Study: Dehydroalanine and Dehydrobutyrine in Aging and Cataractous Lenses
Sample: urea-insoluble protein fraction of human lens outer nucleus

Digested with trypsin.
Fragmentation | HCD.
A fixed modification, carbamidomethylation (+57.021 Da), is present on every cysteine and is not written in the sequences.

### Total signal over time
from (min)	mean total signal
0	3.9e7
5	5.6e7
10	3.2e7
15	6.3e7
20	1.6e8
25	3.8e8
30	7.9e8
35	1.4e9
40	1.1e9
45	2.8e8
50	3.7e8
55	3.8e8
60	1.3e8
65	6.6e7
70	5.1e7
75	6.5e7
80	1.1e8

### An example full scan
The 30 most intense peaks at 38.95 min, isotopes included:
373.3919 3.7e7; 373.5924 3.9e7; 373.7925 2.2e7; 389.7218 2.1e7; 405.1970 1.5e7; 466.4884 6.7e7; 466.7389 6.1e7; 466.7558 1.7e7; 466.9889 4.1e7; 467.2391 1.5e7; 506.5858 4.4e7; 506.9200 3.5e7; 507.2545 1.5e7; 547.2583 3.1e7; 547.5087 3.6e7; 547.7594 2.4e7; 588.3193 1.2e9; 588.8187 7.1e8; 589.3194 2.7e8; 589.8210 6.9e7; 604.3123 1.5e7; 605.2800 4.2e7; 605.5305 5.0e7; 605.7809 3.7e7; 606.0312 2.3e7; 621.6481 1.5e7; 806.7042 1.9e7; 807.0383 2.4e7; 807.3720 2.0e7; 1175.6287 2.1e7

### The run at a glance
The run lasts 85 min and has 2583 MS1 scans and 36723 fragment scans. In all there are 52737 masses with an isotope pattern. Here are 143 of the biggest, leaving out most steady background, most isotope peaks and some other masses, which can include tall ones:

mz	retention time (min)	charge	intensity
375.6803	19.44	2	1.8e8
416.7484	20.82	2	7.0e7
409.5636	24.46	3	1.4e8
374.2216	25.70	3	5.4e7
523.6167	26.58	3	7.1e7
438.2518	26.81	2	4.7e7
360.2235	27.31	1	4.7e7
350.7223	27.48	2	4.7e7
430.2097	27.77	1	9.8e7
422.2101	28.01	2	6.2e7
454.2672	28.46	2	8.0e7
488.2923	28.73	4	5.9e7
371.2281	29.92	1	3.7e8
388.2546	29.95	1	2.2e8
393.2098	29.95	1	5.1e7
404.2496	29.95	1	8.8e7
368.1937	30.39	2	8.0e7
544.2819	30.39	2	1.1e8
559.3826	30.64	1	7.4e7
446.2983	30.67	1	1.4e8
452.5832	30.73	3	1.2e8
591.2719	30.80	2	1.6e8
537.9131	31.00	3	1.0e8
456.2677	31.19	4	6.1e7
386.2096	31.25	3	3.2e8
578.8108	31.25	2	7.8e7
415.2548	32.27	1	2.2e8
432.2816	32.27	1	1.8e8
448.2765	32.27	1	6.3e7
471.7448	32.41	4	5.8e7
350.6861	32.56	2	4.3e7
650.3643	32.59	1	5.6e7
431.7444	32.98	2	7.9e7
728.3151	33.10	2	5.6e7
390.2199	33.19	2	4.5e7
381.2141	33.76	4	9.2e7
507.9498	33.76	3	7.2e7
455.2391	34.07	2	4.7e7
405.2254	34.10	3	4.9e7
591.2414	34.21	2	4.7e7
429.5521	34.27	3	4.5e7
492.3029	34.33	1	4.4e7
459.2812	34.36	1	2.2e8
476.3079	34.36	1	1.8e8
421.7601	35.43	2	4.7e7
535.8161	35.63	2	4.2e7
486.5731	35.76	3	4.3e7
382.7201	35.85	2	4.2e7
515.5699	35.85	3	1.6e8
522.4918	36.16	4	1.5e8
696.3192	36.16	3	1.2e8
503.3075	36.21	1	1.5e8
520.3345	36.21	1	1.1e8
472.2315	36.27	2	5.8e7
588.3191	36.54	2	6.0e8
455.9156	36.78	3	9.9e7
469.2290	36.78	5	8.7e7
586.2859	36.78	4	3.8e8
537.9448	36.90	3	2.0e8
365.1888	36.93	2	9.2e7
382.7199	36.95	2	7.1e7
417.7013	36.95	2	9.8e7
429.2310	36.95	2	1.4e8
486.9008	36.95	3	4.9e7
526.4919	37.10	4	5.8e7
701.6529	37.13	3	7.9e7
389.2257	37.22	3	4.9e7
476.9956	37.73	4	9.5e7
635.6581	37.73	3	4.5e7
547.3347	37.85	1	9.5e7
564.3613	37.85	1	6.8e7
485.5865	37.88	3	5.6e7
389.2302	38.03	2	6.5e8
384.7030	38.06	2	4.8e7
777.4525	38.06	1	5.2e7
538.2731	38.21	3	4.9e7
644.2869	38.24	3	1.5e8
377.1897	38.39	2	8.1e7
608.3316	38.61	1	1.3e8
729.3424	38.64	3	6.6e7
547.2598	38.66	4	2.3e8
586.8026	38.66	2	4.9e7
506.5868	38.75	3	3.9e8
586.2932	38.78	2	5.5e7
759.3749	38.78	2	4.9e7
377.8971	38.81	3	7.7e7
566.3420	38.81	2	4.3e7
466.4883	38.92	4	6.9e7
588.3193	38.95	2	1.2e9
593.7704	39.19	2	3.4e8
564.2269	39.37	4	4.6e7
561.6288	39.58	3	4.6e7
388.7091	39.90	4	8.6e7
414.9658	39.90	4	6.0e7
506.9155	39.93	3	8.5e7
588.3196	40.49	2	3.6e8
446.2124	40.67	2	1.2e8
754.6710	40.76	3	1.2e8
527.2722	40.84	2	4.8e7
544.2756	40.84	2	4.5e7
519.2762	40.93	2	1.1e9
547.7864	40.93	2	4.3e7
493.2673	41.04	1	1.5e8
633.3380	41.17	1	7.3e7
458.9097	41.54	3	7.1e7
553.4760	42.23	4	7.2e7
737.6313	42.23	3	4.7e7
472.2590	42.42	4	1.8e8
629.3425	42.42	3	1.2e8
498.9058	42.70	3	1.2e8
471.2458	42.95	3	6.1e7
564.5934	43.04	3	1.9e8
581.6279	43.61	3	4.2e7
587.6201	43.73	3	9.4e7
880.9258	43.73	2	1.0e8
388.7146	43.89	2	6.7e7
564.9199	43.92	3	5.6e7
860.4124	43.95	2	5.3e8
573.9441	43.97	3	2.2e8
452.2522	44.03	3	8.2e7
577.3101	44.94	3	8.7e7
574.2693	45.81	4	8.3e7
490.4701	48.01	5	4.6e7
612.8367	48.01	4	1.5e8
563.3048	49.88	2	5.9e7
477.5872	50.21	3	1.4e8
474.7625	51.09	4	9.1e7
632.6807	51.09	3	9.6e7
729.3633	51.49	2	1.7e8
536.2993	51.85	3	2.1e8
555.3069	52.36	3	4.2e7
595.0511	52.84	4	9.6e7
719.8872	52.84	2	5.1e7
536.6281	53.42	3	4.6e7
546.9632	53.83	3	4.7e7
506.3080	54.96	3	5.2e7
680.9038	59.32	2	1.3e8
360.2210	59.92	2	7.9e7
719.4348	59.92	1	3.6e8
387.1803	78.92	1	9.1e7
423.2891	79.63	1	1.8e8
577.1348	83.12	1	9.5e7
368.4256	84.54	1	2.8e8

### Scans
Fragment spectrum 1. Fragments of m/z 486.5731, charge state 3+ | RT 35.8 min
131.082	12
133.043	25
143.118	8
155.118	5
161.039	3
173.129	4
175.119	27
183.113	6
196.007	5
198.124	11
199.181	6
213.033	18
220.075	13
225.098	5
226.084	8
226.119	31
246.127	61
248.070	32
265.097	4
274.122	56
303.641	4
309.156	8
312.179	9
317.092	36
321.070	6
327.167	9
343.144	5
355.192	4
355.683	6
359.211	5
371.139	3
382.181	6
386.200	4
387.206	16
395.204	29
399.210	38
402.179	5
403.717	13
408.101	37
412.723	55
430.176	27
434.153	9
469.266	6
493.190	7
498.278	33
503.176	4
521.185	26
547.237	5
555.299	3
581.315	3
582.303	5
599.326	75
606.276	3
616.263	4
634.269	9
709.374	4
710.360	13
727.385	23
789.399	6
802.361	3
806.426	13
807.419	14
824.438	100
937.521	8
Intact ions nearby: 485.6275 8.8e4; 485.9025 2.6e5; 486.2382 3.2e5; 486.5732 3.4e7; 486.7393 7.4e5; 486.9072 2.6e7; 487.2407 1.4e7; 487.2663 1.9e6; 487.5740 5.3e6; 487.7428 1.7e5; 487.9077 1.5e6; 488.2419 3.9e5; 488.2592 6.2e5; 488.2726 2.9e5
Hits:
1. SCCLIPQTVSHR | 99%
What each peak is:
131.082	12	unknown
133.043	25	imm. C(cam)
143.118	8	unknown
155.118	5	unknown
161.039	3	unknown
173.129	4	unknown
175.119	27	y1
183.113	6	unknown
196.007	5	unknown
198.124	11	internal PQ-CO
199.181	6	unknown
213.033	18	unknown
220.075	13	a2
225.098	5	internal SH
226.084	8	unknown
226.119	31	internal PQ
246.127	61	internal CL-CO
248.070	32	b2
265.097	4	unknown
274.122	56	internal CL
303.641	4	unknown
309.156	8	internal PQT-H2O
312.179	9	y2
317.092	36	unknown
321.070	6	internal CC
327.167	9	internal PQT
343.144	5	unknown
355.192	4	y6-H2O(2+)
355.683	6	y6-NH3(2+)
359.211	5	unknown
371.139	3	unknown
382.181	6	y3-NH3
386.200	4	unknown
387.206	16	internal CLI
395.204	29	unknown
399.210	38	y3
402.179	5	unknown
403.717	13	y7-H2O(2+)
408.101	37	b3
412.723	55	y7(2+)
430.176	27	unknown
434.153	9	internal CCL
469.266	6	y8(2+)
493.190	7	a4
498.278	33	y4
503.176	4	b4-H2O
521.185	26	b4
547.237	5	internal CCLI
555.299	3	unknown
581.315	3	y5-H2O
582.303	5	y5-NH3
599.326	75	y5
606.276	3	a5
616.263	4	b5-H2O
634.269	9	b5
709.374	4	y6-H2O
710.360	13	y6-NH3
727.385	23	y6
789.399	6	unknown
802.361	3	unknown
806.426	13	y7-H2O
807.419	14	unknown
824.438	100	y7
937.521	8	y8

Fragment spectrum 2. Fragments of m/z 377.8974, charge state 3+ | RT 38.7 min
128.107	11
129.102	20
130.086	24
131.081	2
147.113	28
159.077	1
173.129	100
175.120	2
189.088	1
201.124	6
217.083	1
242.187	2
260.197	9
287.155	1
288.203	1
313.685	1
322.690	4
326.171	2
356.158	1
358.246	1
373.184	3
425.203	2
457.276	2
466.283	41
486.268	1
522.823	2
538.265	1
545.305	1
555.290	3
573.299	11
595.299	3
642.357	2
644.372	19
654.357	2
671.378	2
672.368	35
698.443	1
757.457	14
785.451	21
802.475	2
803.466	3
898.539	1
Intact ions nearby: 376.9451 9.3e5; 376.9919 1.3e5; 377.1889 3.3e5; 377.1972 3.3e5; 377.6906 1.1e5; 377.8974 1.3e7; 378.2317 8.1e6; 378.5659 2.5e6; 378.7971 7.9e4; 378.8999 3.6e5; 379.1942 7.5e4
Hits:
1. SISERLSVLK | 99%
What each peak is:
128.107	11	unknown
129.102	20	y1-H2O
130.086	24	y1-NH3
131.081	2	unknown
147.113	28	y1
159.077	1	unknown
173.129	100	a2
175.120	2	unknown
189.088	1	internal SE-CO
201.124	6	b2
217.083	1	internal SE
242.187	2	y2-H2O
260.197	9	y2
287.155	1	b5(2+)
288.203	1	unknown
313.685	1	unknown
322.690	4	unknown
326.171	2	unknown
356.158	1	unknown
358.246	1	y6(2+)
373.184	3	internal SER
425.203	2	unknown
457.276	2	y8-H2O(2+)
466.283	41	y8(2+)
486.268	1	internal ISER
522.823	2	y9(2+)
538.265	1	unknown
545.305	1	a5
555.290	3	b5-H2O
573.299	11	b5
595.299	3	unknown
642.357	2	unknown
644.372	19	unknown
654.357	2	unknown
671.378	2	unknown
672.368	35	unknown
698.443	1	unknown
757.457	14	unknown
785.451	21	unknown
802.475	2	unknown
803.466	3	unknown
898.539	1	unknown

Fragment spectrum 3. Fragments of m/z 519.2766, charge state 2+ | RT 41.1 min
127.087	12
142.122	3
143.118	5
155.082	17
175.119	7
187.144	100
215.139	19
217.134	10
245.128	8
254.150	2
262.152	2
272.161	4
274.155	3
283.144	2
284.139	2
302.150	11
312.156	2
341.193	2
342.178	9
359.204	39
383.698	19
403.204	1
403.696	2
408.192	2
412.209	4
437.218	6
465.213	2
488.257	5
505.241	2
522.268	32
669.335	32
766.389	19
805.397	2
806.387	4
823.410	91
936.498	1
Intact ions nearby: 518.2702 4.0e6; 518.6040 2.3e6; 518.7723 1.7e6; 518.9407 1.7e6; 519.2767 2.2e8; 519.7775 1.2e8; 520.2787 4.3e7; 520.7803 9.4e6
Hits:
1. TLGPFYPSR | 99%
What each peak is:
127.087	12	internal GP-CO
142.122	3	unknown
143.118	5	unknown
155.082	17	internal GP
175.119	7	y1
187.144	100	a2
215.139	19	b2
217.134	10	unknown
245.128	8	y2-NH3
254.150	2	b3-H2O
262.152	2	y2
272.161	4	b3
274.155	3	unknown
283.144	2	unknown
284.139	2	unknown
302.150	11	internal GPF
312.156	2	unknown
341.193	2	y3-H2O
342.178	9	y3-NH3
359.204	39	y3
383.698	19	y6(2+)
403.204	1	y7-H2O(2+)
403.696	2	y7-NH3(2+)
408.192	2	internal PFY
412.209	4	y7(2+)
437.218	6	unknown
465.213	2	internal GPFY
488.257	5	unknown
505.241	2	y4-NH3
522.268	32	y4
669.335	32	y5
766.389	19	y6
805.397	2	y7-H2O
806.387	4	y7-NH3
823.410	91	y7
936.498	1	y8

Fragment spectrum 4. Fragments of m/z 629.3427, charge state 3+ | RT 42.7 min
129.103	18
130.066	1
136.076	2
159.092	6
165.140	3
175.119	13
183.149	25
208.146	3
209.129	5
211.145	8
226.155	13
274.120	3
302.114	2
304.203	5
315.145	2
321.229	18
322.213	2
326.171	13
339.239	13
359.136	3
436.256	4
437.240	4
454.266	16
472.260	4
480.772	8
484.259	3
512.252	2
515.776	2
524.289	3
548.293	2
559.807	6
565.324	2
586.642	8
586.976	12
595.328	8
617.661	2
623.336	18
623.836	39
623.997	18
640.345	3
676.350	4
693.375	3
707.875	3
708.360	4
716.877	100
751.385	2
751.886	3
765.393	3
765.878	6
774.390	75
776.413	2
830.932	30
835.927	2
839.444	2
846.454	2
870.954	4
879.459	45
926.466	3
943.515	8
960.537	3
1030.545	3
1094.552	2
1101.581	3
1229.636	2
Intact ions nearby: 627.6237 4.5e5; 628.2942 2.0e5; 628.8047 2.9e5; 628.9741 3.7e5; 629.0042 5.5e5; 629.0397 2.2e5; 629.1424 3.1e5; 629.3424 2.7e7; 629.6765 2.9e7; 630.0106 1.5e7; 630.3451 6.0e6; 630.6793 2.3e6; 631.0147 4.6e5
Hits:
1. KPIDWGAASPAVQSFRR | 99%
What each peak is:
129.103	18	unknown
130.066	1	unknown
136.076	2	unknown
159.092	6	imm. W
165.140	3	unknown
175.119	13	y1
183.149	25	internal PI-CO
208.146	3	b2-H2O
209.129	5	b2-NH3
211.145	8	internal PI
226.155	13	b2
274.120	3	internal DW-CO
302.114	2	internal DW
304.203	5	unknown
315.145	2	internal WGA
321.229	18	b3-H2O
322.213	2	b3-NH3
326.171	13	internal PID
339.239	13	b3
359.136	3	internal DWG
436.256	4	b4-H2O
437.240	4	b4-NH3
454.266	16	b4
472.260	4	y8-NH3(2+)
480.772	8	y8(2+)
484.259	3	unknown
512.252	2	internal PIDW
515.776	2	y9-NH3(2+)
524.289	3	y9(2+)
548.293	2	y4-NH3
559.807	6	y10(2+)
565.324	2	y4
586.642	8	y16(3+)
586.976	12	y16(3+) M+1
595.328	8	y11(2+)
617.661	2	unknown
623.336	18	parent-H2O(3+)
623.836	39	y12(2+)
623.997	18	unknown
640.345	3	b5
676.350	4	y5-NH3
693.375	3	y5
707.875	3	y13-H2O(2+)
708.360	4	y13-NH3(2+)
716.877	100	y13(2+)
751.385	2	b7-NH3
751.886	3	unknown
765.393	3	unknown
765.878	6	y14-NH3(2+)
774.390	75	y14(2+)
776.413	2	unknown
830.932	30	y15(2+)
835.927	2	unknown
839.444	2	b8
846.454	2	y7-NH3
870.954	4	unknown
879.459	45	y16(2+)
926.466	3	b9
943.515	8	y8-NH3
960.537	3	y8
1030.545	3	y9-NH3
1094.552	2	unknown
1101.581	3	y10-NH3
1229.636	2	y12-NH3

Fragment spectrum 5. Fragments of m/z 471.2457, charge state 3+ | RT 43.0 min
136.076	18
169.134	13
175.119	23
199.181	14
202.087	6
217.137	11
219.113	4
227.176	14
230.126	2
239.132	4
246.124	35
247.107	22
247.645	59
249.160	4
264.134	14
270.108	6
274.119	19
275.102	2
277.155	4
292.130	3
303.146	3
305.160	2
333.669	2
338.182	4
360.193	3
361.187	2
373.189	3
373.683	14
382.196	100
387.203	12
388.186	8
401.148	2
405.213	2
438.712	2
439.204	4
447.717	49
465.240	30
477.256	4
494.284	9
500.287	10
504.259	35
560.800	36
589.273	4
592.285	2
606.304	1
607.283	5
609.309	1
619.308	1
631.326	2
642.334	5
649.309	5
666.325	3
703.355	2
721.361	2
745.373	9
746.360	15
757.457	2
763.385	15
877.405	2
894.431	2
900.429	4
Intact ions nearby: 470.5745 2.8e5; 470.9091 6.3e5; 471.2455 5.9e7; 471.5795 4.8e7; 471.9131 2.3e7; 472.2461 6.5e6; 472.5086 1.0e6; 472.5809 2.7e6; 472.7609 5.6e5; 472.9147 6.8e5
Hits:
1. QYLLMPGDYRR | 99%
What each peak is:
136.076	18	imm. Y
169.134	13	unknown
175.119	23	y1
199.181	14	internal LL-CO
202.087	6	unknown
217.137	11	unknown
219.113	4	unknown
227.176	14	internal LL
230.126	2	unknown
239.132	4	y3-NH3(2+)
246.124	35	unknown
247.107	22	unknown
247.645	59	y3(2+)
249.160	4	internal YL-CO
264.134	14	a2
270.108	6	internal PGD
274.119	19	b2-H2O
275.102	2	b2-NH3
277.155	4	internal YL
292.130	3	b2
303.146	3	unknown
305.160	2	y4(2+)
333.669	2	y5(2+)
338.182	4	unknown
360.193	3	unknown
361.187	2	unknown
373.189	3	y6-H2O(2+)
373.683	14	y6-NH3(2+)
382.196	100	y6(2+)
387.203	12	b3-H2O
388.186	8	b3-NH3
401.148	2	internal MPGD
405.213	2	b3
438.712	2	y7-H2O(2+)
439.204	4	y7-NH3(2+)
447.717	49	y7(2+)
465.240	30	parent-H2O(3+)
477.256	4	y3-NH3
494.284	9	y3
500.287	10	b4-H2O
504.259	35	y8(2+)
560.800	36	y9(2+)
589.273	4	internal PGDYR
592.285	2	y4-NH3
606.304	1	unknown
607.283	5	unknown
609.309	1	y4
619.308	1	b10(2+)
631.326	2	b5-H2O
642.334	5	y10(2+)
649.309	5	y5-NH3
666.325	3	y5
703.355	2	unknown
721.361	2	unknown
745.373	9	y6-H2O
746.360	15	y6-NH3
757.457	2	unknown
763.385	15	y6
877.405	2	y7-NH3
894.431	2	y7
900.429	4	b8-H2O

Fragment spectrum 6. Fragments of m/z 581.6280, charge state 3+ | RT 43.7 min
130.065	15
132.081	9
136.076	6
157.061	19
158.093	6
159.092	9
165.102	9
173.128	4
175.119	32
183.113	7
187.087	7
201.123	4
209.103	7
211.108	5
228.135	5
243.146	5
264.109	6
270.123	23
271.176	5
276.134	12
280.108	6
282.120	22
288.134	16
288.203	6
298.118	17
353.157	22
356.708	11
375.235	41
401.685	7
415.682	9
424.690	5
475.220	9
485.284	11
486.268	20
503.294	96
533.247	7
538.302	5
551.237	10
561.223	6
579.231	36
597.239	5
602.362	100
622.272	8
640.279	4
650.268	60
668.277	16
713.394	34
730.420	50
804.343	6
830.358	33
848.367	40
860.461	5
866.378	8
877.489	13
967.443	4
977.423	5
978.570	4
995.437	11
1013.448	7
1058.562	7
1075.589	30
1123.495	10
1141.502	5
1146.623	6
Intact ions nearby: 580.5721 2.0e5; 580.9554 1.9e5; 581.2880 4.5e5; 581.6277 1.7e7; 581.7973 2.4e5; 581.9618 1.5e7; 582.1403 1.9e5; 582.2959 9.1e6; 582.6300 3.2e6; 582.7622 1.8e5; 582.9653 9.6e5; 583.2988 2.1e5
Hits:
1. EWGSHAPTFQVQSIR | 99%
What each peak is:
130.065	15	unknown
132.081	9	unknown
136.076	6	unknown
157.061	19	unknown
158.093	6	y1-NH3
159.092	9	imm. W
165.102	9	unknown
173.128	4	internal SI-CO
175.119	32	y1
183.113	7	internal SI-H2O
187.087	7	unknown
201.123	4	internal SI
209.103	7	internal HA
211.108	5	unknown
228.135	5	internal QV
243.146	5	y4-H2O(2+)
264.109	6	internal GSH-H2O
270.123	23	unknown
271.176	5	y2-NH3
276.134	12	internal FQ
280.108	6	unknown
282.120	22	internal GSH
288.134	16	a2
288.203	6	y2
298.118	17	b2-H2O
353.157	22	internal GSHA
356.708	11	y6-H2O(2+)
375.235	41	y3
401.685	7	unknown
415.682	9	unknown
424.690	5	b8-H2O(2+)
475.220	9	unknown
485.284	11	y4-H2O
486.268	20	y4-NH3
503.294	96	y4
533.247	7	unknown
538.302	5	y9(2+)
551.237	10	unknown
561.223	6	unknown
579.231	36	b5-H2O
597.239	5	b5
602.362	100	y5
622.272	8	unknown
640.279	4	a6
650.268	60	b6-H2O
668.277	16	b6
713.394	34	y6-NH3
730.420	50	y6
804.343	6	unknown
830.358	33	unknown
848.367	40	b8-H2O
860.461	5	y7-NH3
866.378	8	b8
877.489	13	y7
967.443	4	unknown
977.423	5	unknown
978.570	4	unknown
995.437	11	b9-H2O
1013.448	7	b9
1058.562	7	y9-NH3
1075.589	30	y9
1123.495	10	b10-H2O
1141.502	5	b10
1146.623	6	y10

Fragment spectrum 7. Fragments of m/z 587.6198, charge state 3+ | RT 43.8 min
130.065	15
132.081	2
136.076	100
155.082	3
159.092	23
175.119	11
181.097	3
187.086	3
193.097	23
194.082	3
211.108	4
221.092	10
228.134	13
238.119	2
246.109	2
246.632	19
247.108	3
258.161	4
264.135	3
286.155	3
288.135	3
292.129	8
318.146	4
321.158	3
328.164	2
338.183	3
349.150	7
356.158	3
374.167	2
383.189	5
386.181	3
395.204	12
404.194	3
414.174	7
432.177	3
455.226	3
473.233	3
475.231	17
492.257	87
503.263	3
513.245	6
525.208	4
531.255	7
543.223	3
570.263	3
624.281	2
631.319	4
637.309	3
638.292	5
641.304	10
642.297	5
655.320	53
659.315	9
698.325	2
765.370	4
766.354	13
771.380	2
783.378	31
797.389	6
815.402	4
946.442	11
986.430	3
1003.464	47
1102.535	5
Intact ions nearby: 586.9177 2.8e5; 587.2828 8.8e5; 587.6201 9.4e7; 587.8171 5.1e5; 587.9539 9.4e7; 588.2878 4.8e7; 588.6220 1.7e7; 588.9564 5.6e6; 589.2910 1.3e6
Hits:
1. VQSGTWVGYQYPGYR | 99%
What each peak is:
130.065	15	unknown
132.081	2	unknown
136.076	100	imm. Y
155.082	3	internal PG
159.092	23	imm. W
175.119	11	y1
181.097	3	unknown
187.086	3	unknown
193.097	23	internal GY-CO
194.082	3	unknown
211.108	4	b2-NH3
221.092	10	internal GY
228.134	13	b2
238.119	2	y4-NH3(2+)
246.109	2	internal SGT
246.632	19	y4(2+)
247.108	3	unknown
258.161	4	internal WV-CO
264.135	3	internal YQ-CO
286.155	3	internal WV
288.135	3	internal TW
292.129	8	internal YQ
318.146	4	internal YPG
321.158	3	y2-NH3
328.164	2	y5(2+)
338.183	3	y2
349.150	7	internal GYQ
356.158	3	unknown
374.167	2	internal QSGT
383.189	5	unknown
386.181	3	unknown
395.204	12	y3
404.194	3	unknown
414.174	7	unknown
432.177	3	unknown
455.226	3	b5-H2O
473.233	3	b5
475.231	17	y4-NH3
492.257	87	y4
503.263	3	unknown
513.245	6	unknown
525.208	4	unknown
531.255	7	unknown
543.223	3	unknown
570.263	3	unknown
624.281	2	unknown
631.319	4	a6
637.309	3	unknown
638.292	5	y5-NH3
641.304	10	b6-H2O
642.297	5	unknown
655.320	53	y5
659.315	9	b6
698.325	2	unknown
765.370	4	unknown
766.354	13	y6-NH3
771.380	2	unknown
783.378	31	y6
797.389	6	b8-H2O
815.402	4	b8
946.442	11	y7
986.430	3	y8-NH3
1003.464	47	y8
1102.535	5	y9

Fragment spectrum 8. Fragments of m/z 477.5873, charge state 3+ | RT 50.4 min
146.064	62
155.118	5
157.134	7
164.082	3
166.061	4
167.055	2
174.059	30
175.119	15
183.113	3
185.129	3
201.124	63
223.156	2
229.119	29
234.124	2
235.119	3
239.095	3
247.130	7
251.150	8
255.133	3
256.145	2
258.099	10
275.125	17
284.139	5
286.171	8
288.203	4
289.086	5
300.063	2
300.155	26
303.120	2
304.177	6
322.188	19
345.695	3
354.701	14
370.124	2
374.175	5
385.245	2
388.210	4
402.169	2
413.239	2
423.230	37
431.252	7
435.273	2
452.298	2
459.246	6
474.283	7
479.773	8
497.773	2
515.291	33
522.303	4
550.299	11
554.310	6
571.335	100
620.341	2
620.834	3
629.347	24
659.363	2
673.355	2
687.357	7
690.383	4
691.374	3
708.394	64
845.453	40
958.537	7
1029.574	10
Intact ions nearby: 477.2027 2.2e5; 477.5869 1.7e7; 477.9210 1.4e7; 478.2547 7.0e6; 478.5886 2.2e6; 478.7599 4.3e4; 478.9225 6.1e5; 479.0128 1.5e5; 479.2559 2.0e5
Hits:
1. [Acetyl]-MDIAIHHPWIR | 99%
What each peak is:
146.064	62	a1
155.118	5	unknown
157.134	7	internal IA-CO
164.082	3	unknown
166.061	4	unknown
167.055	2	unknown
174.059	30	b1
175.119	15	y1
183.113	3	unknown
185.129	3	internal IA
201.124	63	internal DI-CO
223.156	2	internal IH-CO
229.119	29	internal DI
234.124	2	unknown
235.119	3	internal HP
239.095	3	unknown
247.130	7	internal HH-CO
251.150	8	internal IH
255.133	3	unknown
256.145	2	internal PW-CO
258.099	10	unknown
275.125	17	internal HH
284.139	5	internal PW
286.171	8	y4(2+)
288.203	4	y2
289.086	5	b2
300.063	2	unknown
300.155	26	internal DIA
303.120	2	unknown
304.177	6	unknown
322.188	19	internal AIH
345.695	3	unknown
354.701	14	y5(2+)
370.124	2	unknown
374.175	5	a3
385.245	2	unknown
388.210	4	internal IHH
402.169	2	b3
413.239	2	internal DIAI
423.230	37	y6(2+)
431.252	7	unknown
435.273	2	internal IAIH
452.298	2	unknown
459.246	6	internal AIHH
474.283	7	y3
479.773	8	y7(2+)
497.773	2	unknown
515.291	33	y8(2+)
522.303	4	unknown
550.299	11	unknown
554.310	6	y4-NH3
571.335	100	y4
620.341	2	y10-H2O(2+)
620.834	3	y10-NH3(2+)
629.347	24	y10(2+)
659.363	2	unknown
673.355	2	unknown
687.357	7	unknown
690.383	4	unknown
691.374	3	y5-NH3
708.394	64	y5
845.453	40	y6
958.537	7	y7
1029.574	10	y8

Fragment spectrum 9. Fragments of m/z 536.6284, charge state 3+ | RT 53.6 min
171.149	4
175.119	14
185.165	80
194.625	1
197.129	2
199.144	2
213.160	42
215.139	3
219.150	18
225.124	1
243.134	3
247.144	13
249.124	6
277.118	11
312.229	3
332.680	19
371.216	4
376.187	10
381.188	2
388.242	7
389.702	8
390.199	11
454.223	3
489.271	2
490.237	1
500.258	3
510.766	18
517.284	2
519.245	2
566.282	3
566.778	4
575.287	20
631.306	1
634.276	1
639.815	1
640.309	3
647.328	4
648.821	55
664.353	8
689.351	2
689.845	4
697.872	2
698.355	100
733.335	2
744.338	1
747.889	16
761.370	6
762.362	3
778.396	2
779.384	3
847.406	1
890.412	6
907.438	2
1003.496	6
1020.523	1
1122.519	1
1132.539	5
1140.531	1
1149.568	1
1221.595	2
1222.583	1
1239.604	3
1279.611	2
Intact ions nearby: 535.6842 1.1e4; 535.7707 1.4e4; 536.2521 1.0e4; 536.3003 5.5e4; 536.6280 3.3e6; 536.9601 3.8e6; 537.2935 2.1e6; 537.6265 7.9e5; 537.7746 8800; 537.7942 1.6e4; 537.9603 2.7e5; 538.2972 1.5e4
Hits:
1. LVVFELENFQ[Deamidated]GRR | 99%
What each peak is:
171.149	4	internal VV-CO
175.119	14	y1
185.165	80	a2
194.625	1	y3(2+)
197.129	2	unknown
199.144	2	internal VV
213.160	42	b2
215.139	3	internal EL-CO
219.150	18	internal VF-CO
225.124	1	internal EL-H2O
243.134	3	internal EL
247.144	13	internal VF
249.124	6	internal FE-CO
277.118	11	internal FE
312.229	3	b3
332.680	19	y5(2+)
371.216	4	y3-NH3
376.187	10	internal VFE
381.188	2	y6-NH3(2+)
388.242	7	y3
389.702	8	y6(2+)
390.199	11	unknown
454.223	3	y7(2+)
489.271	2	internal VFEL
490.237	1	unknown
500.258	3	y4-NH3
510.766	18	y8(2+)
517.284	2	y4
519.245	2	internal FELE
566.282	3	y9-H2O(2+)
566.778	4	y9-NH3(2+)
575.287	20	y9(2+)
631.306	1	unknown
634.276	1	unknown
639.815	1	y10-H2O(2+)
640.309	3	y10-NH3(2+)
647.328	4	y5-NH3
648.821	55	y10(2+)
664.353	8	y5
689.351	2	y11-H2O(2+)
689.845	4	y11-NH3(2+)
697.872	2	unknown
698.355	100	y11(2+)
733.335	2	unknown
744.338	1	unknown
747.889	16	y12(2+)
761.370	6	y6-NH3
762.362	3	unknown
778.396	2	y6
779.384	3	unknown
847.406	1	unknown
890.412	6	y7-NH3
907.438	2	y7
1003.496	6	y8-NH3
1020.523	1	y8
1122.519	1	unknown
1132.539	5	y9-NH3
1140.531	1	unknown
1149.568	1	y9
1221.595	2	unknown
1222.583	1	unknown
1239.604	3	unknown
1279.611	2	y10-NH3

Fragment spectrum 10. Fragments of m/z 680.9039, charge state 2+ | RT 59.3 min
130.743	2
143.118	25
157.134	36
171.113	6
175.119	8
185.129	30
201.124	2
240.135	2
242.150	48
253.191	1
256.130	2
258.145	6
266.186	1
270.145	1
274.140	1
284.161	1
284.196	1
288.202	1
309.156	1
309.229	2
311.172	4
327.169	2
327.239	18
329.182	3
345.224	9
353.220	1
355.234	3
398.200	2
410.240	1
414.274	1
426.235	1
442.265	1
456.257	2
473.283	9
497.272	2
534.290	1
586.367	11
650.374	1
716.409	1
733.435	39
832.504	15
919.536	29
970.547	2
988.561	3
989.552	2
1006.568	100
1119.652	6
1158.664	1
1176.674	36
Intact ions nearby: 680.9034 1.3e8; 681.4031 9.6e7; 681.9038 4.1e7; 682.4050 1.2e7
Hits:
1. ALGISSVFLQGLR | 99%
What each peak is:
130.743	2	unknown
143.118	25	internal LG-CO
157.134	36	a2
171.113	6	internal LG
175.119	8	y1
185.129	30	b2
201.124	2	internal IS
240.135	2	internal GIS-H2O
242.150	48	b3
253.191	1	unknown
256.130	2	internal SSV-H2O
258.145	6	internal GIS
266.186	1	unknown
270.145	1	unknown
274.140	1	internal SSV
284.161	1	unknown
284.196	1	internal LGI
288.202	1	y2
309.156	1	unknown
309.229	2	unknown
311.172	4	unknown
327.169	2	unknown
327.239	18	a4
329.182	3	unknown
345.224	9	y3
353.220	1	unknown
355.234	3	b4
398.200	2	unknown
410.240	1	unknown
414.274	1	a5
426.235	1	unknown
442.265	1	b5
456.257	2	y4-NH3
473.283	9	y4
497.272	2	unknown
534.290	1	unknown
586.367	11	y5
650.374	1	unknown
716.409	1	y6-NH3
733.435	39	y6
832.504	15	y7
919.536	29	y8
970.547	2	unknown
988.561	3	y9-H2O
989.552	2	unknown
1006.568	100	y9
1119.652	6	y10
1158.664	1	y11-H2O
1176.674	36	y11

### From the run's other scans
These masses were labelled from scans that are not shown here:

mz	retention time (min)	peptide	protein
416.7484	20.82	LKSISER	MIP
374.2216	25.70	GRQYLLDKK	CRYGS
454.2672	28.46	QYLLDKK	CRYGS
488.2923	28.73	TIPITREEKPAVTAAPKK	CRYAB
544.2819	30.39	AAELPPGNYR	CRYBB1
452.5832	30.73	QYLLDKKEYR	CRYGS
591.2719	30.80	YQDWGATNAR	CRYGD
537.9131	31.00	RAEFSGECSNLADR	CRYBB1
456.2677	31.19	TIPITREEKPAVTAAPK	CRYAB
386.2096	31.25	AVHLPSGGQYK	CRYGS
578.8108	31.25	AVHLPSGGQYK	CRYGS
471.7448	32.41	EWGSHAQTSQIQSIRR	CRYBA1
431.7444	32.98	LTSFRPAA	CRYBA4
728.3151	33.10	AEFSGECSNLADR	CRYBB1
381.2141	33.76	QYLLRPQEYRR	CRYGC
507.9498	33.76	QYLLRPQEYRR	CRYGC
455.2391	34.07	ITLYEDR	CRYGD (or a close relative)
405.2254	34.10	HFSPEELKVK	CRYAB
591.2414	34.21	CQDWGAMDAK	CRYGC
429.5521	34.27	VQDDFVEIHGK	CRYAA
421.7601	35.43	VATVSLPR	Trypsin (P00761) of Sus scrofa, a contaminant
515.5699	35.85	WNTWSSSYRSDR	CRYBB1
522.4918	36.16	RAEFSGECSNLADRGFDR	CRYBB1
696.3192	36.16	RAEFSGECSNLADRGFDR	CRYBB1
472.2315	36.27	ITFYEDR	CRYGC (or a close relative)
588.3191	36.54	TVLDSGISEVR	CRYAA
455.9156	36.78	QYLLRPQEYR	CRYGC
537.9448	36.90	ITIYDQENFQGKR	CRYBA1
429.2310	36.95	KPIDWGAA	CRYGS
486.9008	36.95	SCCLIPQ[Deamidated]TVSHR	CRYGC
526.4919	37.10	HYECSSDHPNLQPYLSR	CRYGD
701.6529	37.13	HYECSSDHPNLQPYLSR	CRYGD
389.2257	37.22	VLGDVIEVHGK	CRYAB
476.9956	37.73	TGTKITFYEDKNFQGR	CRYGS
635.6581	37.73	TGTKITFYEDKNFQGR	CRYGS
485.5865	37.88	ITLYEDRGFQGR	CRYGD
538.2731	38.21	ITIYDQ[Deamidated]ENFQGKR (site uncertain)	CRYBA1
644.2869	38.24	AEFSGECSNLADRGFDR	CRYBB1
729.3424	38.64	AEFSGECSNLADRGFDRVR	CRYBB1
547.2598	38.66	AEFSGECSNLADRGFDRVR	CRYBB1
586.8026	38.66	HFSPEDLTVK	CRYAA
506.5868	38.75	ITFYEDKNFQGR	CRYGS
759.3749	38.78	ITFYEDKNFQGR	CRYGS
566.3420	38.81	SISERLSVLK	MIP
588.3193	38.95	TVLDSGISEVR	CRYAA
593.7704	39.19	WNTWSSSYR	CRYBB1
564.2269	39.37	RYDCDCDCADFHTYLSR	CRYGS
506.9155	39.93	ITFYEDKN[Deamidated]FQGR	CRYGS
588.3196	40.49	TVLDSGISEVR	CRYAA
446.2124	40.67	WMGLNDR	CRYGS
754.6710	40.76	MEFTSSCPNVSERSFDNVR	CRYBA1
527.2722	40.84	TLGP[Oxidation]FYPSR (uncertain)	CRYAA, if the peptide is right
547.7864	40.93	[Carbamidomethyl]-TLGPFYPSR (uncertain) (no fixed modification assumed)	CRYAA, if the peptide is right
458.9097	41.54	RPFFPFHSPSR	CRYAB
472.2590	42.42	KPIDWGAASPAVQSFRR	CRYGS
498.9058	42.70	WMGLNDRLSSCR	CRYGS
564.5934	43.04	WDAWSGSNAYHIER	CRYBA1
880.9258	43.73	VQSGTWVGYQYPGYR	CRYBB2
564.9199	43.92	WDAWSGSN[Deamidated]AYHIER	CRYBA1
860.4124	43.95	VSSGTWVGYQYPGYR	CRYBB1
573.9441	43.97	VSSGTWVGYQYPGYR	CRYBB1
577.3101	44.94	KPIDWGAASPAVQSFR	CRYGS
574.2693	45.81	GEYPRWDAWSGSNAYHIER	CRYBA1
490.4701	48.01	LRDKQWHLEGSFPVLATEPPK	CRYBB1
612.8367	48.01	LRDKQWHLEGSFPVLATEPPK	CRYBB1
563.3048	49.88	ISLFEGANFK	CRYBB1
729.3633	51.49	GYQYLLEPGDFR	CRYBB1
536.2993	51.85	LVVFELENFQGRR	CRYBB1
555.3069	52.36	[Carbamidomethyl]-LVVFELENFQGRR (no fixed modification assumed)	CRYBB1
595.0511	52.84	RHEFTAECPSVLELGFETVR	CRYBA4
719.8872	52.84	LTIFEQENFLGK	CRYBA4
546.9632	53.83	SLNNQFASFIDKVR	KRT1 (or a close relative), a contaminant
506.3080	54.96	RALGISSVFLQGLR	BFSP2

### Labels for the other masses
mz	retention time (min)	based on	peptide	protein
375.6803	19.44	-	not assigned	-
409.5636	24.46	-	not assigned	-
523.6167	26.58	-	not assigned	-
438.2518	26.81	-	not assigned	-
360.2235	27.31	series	probably an ethoxylated polymer, in a series with steps of C2H4O	-
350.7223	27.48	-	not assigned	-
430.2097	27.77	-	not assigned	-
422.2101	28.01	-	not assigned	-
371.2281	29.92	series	probably an ethoxylated polymer, in a series with steps of C2H4O	-
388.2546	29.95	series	probably an ethoxylated polymer, in a series with steps of C2H4O	-
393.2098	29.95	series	probably an ethoxylated polymer, in a series with steps of C2H4O	-
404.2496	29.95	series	probably an ethoxylated polymer, in a series with steps of C2H4O	-
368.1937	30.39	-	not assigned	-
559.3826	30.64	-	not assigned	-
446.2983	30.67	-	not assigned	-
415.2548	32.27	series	probably an ethoxylated polymer, in a series with steps of C2H4O	-
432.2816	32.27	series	probably an ethoxylated polymer, in a series with steps of C2H4O	-
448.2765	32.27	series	probably an ethoxylated polymer, in a series with steps of C2H4O	-
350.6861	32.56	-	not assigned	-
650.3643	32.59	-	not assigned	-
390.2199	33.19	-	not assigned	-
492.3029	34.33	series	probably an ethoxylated polymer, in a series with steps of C2H4O	-
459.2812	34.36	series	probably an ethoxylated polymer, in a series with steps of C2H4O	-
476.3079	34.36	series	probably an ethoxylated polymer, in a series with steps of C2H4O	-
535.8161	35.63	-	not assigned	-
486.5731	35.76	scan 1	SCCLIPQTVSHR	CRYGC
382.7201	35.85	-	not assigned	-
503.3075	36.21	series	probably an ethoxylated polymer, in a series with steps of C2H4O	-
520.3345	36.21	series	probably an ethoxylated polymer, in a series with steps of C2H4O	-
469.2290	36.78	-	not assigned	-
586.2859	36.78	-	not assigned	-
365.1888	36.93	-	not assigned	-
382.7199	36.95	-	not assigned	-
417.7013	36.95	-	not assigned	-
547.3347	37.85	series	probably an ethoxylated polymer, in a series with steps of C2H4O	-
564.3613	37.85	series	probably an ethoxylated polymer, in a series with steps of C2H4O	-
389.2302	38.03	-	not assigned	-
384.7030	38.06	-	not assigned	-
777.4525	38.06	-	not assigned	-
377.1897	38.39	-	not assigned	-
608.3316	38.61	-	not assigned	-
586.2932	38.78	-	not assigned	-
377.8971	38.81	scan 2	SISERLSVLK	MIP
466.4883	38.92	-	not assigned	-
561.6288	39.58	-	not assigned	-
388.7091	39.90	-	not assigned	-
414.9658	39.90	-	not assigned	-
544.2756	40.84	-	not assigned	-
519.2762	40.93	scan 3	TLGPFYPSR	CRYAA
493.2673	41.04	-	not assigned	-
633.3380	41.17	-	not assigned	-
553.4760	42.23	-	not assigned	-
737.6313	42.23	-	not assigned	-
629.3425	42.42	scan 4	KPIDWGAASPAVQSFRR	CRYGS
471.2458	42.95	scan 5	QYLLMPGDYRR	CRYGD
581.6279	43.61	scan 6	EWGSHAPTFQVQSIR	CRYBA4
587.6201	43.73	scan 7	VQSGTWVGYQYPGYR	CRYBB2
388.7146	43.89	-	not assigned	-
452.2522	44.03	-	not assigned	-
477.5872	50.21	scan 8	[Acetyl]-MDIAIHHPWIR	CRYAB
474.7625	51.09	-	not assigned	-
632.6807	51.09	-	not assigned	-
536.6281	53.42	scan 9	LVVFELENFQ[Deamidated]GRR	CRYBB1
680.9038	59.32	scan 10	ALGISSVFLQGLR	BFSP2
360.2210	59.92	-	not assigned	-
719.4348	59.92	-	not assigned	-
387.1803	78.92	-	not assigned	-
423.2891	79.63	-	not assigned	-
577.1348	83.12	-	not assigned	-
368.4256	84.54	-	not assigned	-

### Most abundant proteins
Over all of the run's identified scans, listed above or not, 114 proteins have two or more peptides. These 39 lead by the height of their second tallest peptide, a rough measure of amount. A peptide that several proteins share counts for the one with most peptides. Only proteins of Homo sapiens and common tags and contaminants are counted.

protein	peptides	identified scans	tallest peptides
Alpha-crystallin A chain (CRYAA, P02489)	94	601	1.2e9 1.1e9 1.4e8
Beta-crystallin B1 (CRYBB1, P53674)	128	915	5.3e8 3.4e8 3.4e8
Gamma-crystallin S (CRYGS, P22914)	80	534	3.9e8 3.2e8 1.8e8
Beta-crystallin A3 (CRYBA1, P05813)	63	303	2.0e8 1.9e8 1.9e8
Gamma-crystallin C (CRYGC, P07315)	44	234	9.9e7 9.2e7 5.8e7
Gamma-crystallin D (CRYGD, P07320)	39	194	1.6e8 7.9e7 6.1e7
Beta-crystallin A4 (CRYBA4, P53673)	51	187	9.6e7 7.9e7 5.1e7
Alpha-crystallin B chain (CRYAB, P02511)	86	504	1.4e8 7.1e7 6.1e7
Lens fiber major intrinsic protein (MIP, P30301)	16	63	7.7e7 7.0e7 3.2e7
Phakinin (BFSP2, Q13515)	37	108	1.3e8 5.2e7 1.4e7
Keratin, type II cytoskeletal 1 (KRT1, P04264), a common contaminant	46	91	4.7e7 4.2e7 2.6e7
Filensin (BFSP1, Q12934)	47	151	3.7e7 3.4e7 1.7e7
Carbonyl reductase [NADPH] 1 (CBR1, P16152)	19	38	2.9e7 2.6e7 9.7e6
Aldehyde dehydrogenase 1A1 (ALDH1A1, P00352)	28	82	2.4e7 2.3e7 2.1e7
Keratin, type I cytoskeletal 9 (KRT9, P35527), a common contaminant	40	80	2.6e7 1.7e7 1.4e7
Lens fiber membrane intrinsic protein (LIM2, P55344)	3	12	2.4e7 1.3e7 2.6e5
Beta-crystallin B2 (CRYBB2, P43320)	45	147	1.0e8 1.2e7 7.7e6
Phosphoglycerate kinase 1 (PGK1, P00558)	19	26	1.3e7 1.2e7 3.8e6
Gamma-crystallin B (CRYGB, P07316)	11	26	1.6e7 9.3e6 8.9e6
Actin, cytoplasmic 2 (ACTG1, P63261) (or a close relative)	20	40	1.7e7 9.2e6 5.9e6
Ubiquitin carboxyl-terminal hydrolase isozyme L1 (UCHL1, P09936)	8	15	2.2e7 7.8e6 4.4e6
Betaine--homocysteine S-methyltransferase 1 (BHMT, Q93088)	17	24	1.3e7 6.9e6 4.4e6
Trypsin (P00761, Sus scrofa), a common contaminant	4	11	4.7e7 6.8e6 4.2e5
Glutathione synthetase (GSS, P48637)	16	21	8.2e6 5.6e6 1.9e6
Lactase-like protein (LCTL, Q6UWM7)	14	19	1.9e7 4.8e6 1.8e6
Gap junction alpha-3 protein (GJA3, Q9Y6H8)	10	21	4.6e6 4.6e6 3.1e6
Ras-related C3 botulinum toxin substrate 1 (RAC1, P63000)	8	12	7.8e6 4.6e6 4.5e6
Bisphosphoglycerate mutase (BPGM, P07738)	8	10	5.5e6 4.5e6 1.7e6
Beta-crystallin B3 (CRYBB3, P26998)	10	23	5.2e6 4.4e6 3.4e6
Lengsin (LGSN, Q5TDP6)	9	19	9.4e6 3.8e6 3.4e6
Gap junction alpha-8 protein (GJA8, P48165)	12	26	5.1e6 3.7e6 3.2e6
Sorbitol dehydrogenase (SORD, Q00796)	5	6	5.0e6 3.2e6 2.2e6
Solute carrier family 2, facilitated glucose transporter member 1 (SLC2A1, P11166)	2	5	4.1e6 3.2e6
Fatty acid-binding protein 5 (FABP5, Q01469)	14	28	2.0e7 3.1e6 2.0e6
Rab GDP dissociation inhibitor beta (GDI2, P50395) (or a close relative)	5	9	3.8e6 2.7e6 5.6e5
Spectrin alpha chain, non-erythrocytic 1 (SPTAN1, Q13813)	15	17	9.6e6 2.5e6 2.4e6
Beta-crystallin A2 (CRYBA2, P53672)	3	4	4.4e6 2.4e6 4.3e5
Fructose-bisphosphate aldolase A (ALDOA, P04075)	14	16	5.0e6 2.0e6 1.3e6
Dihydropteridine reductase (QDPR, P09417)	3	3	3.3e6 1.9e6 1.1e6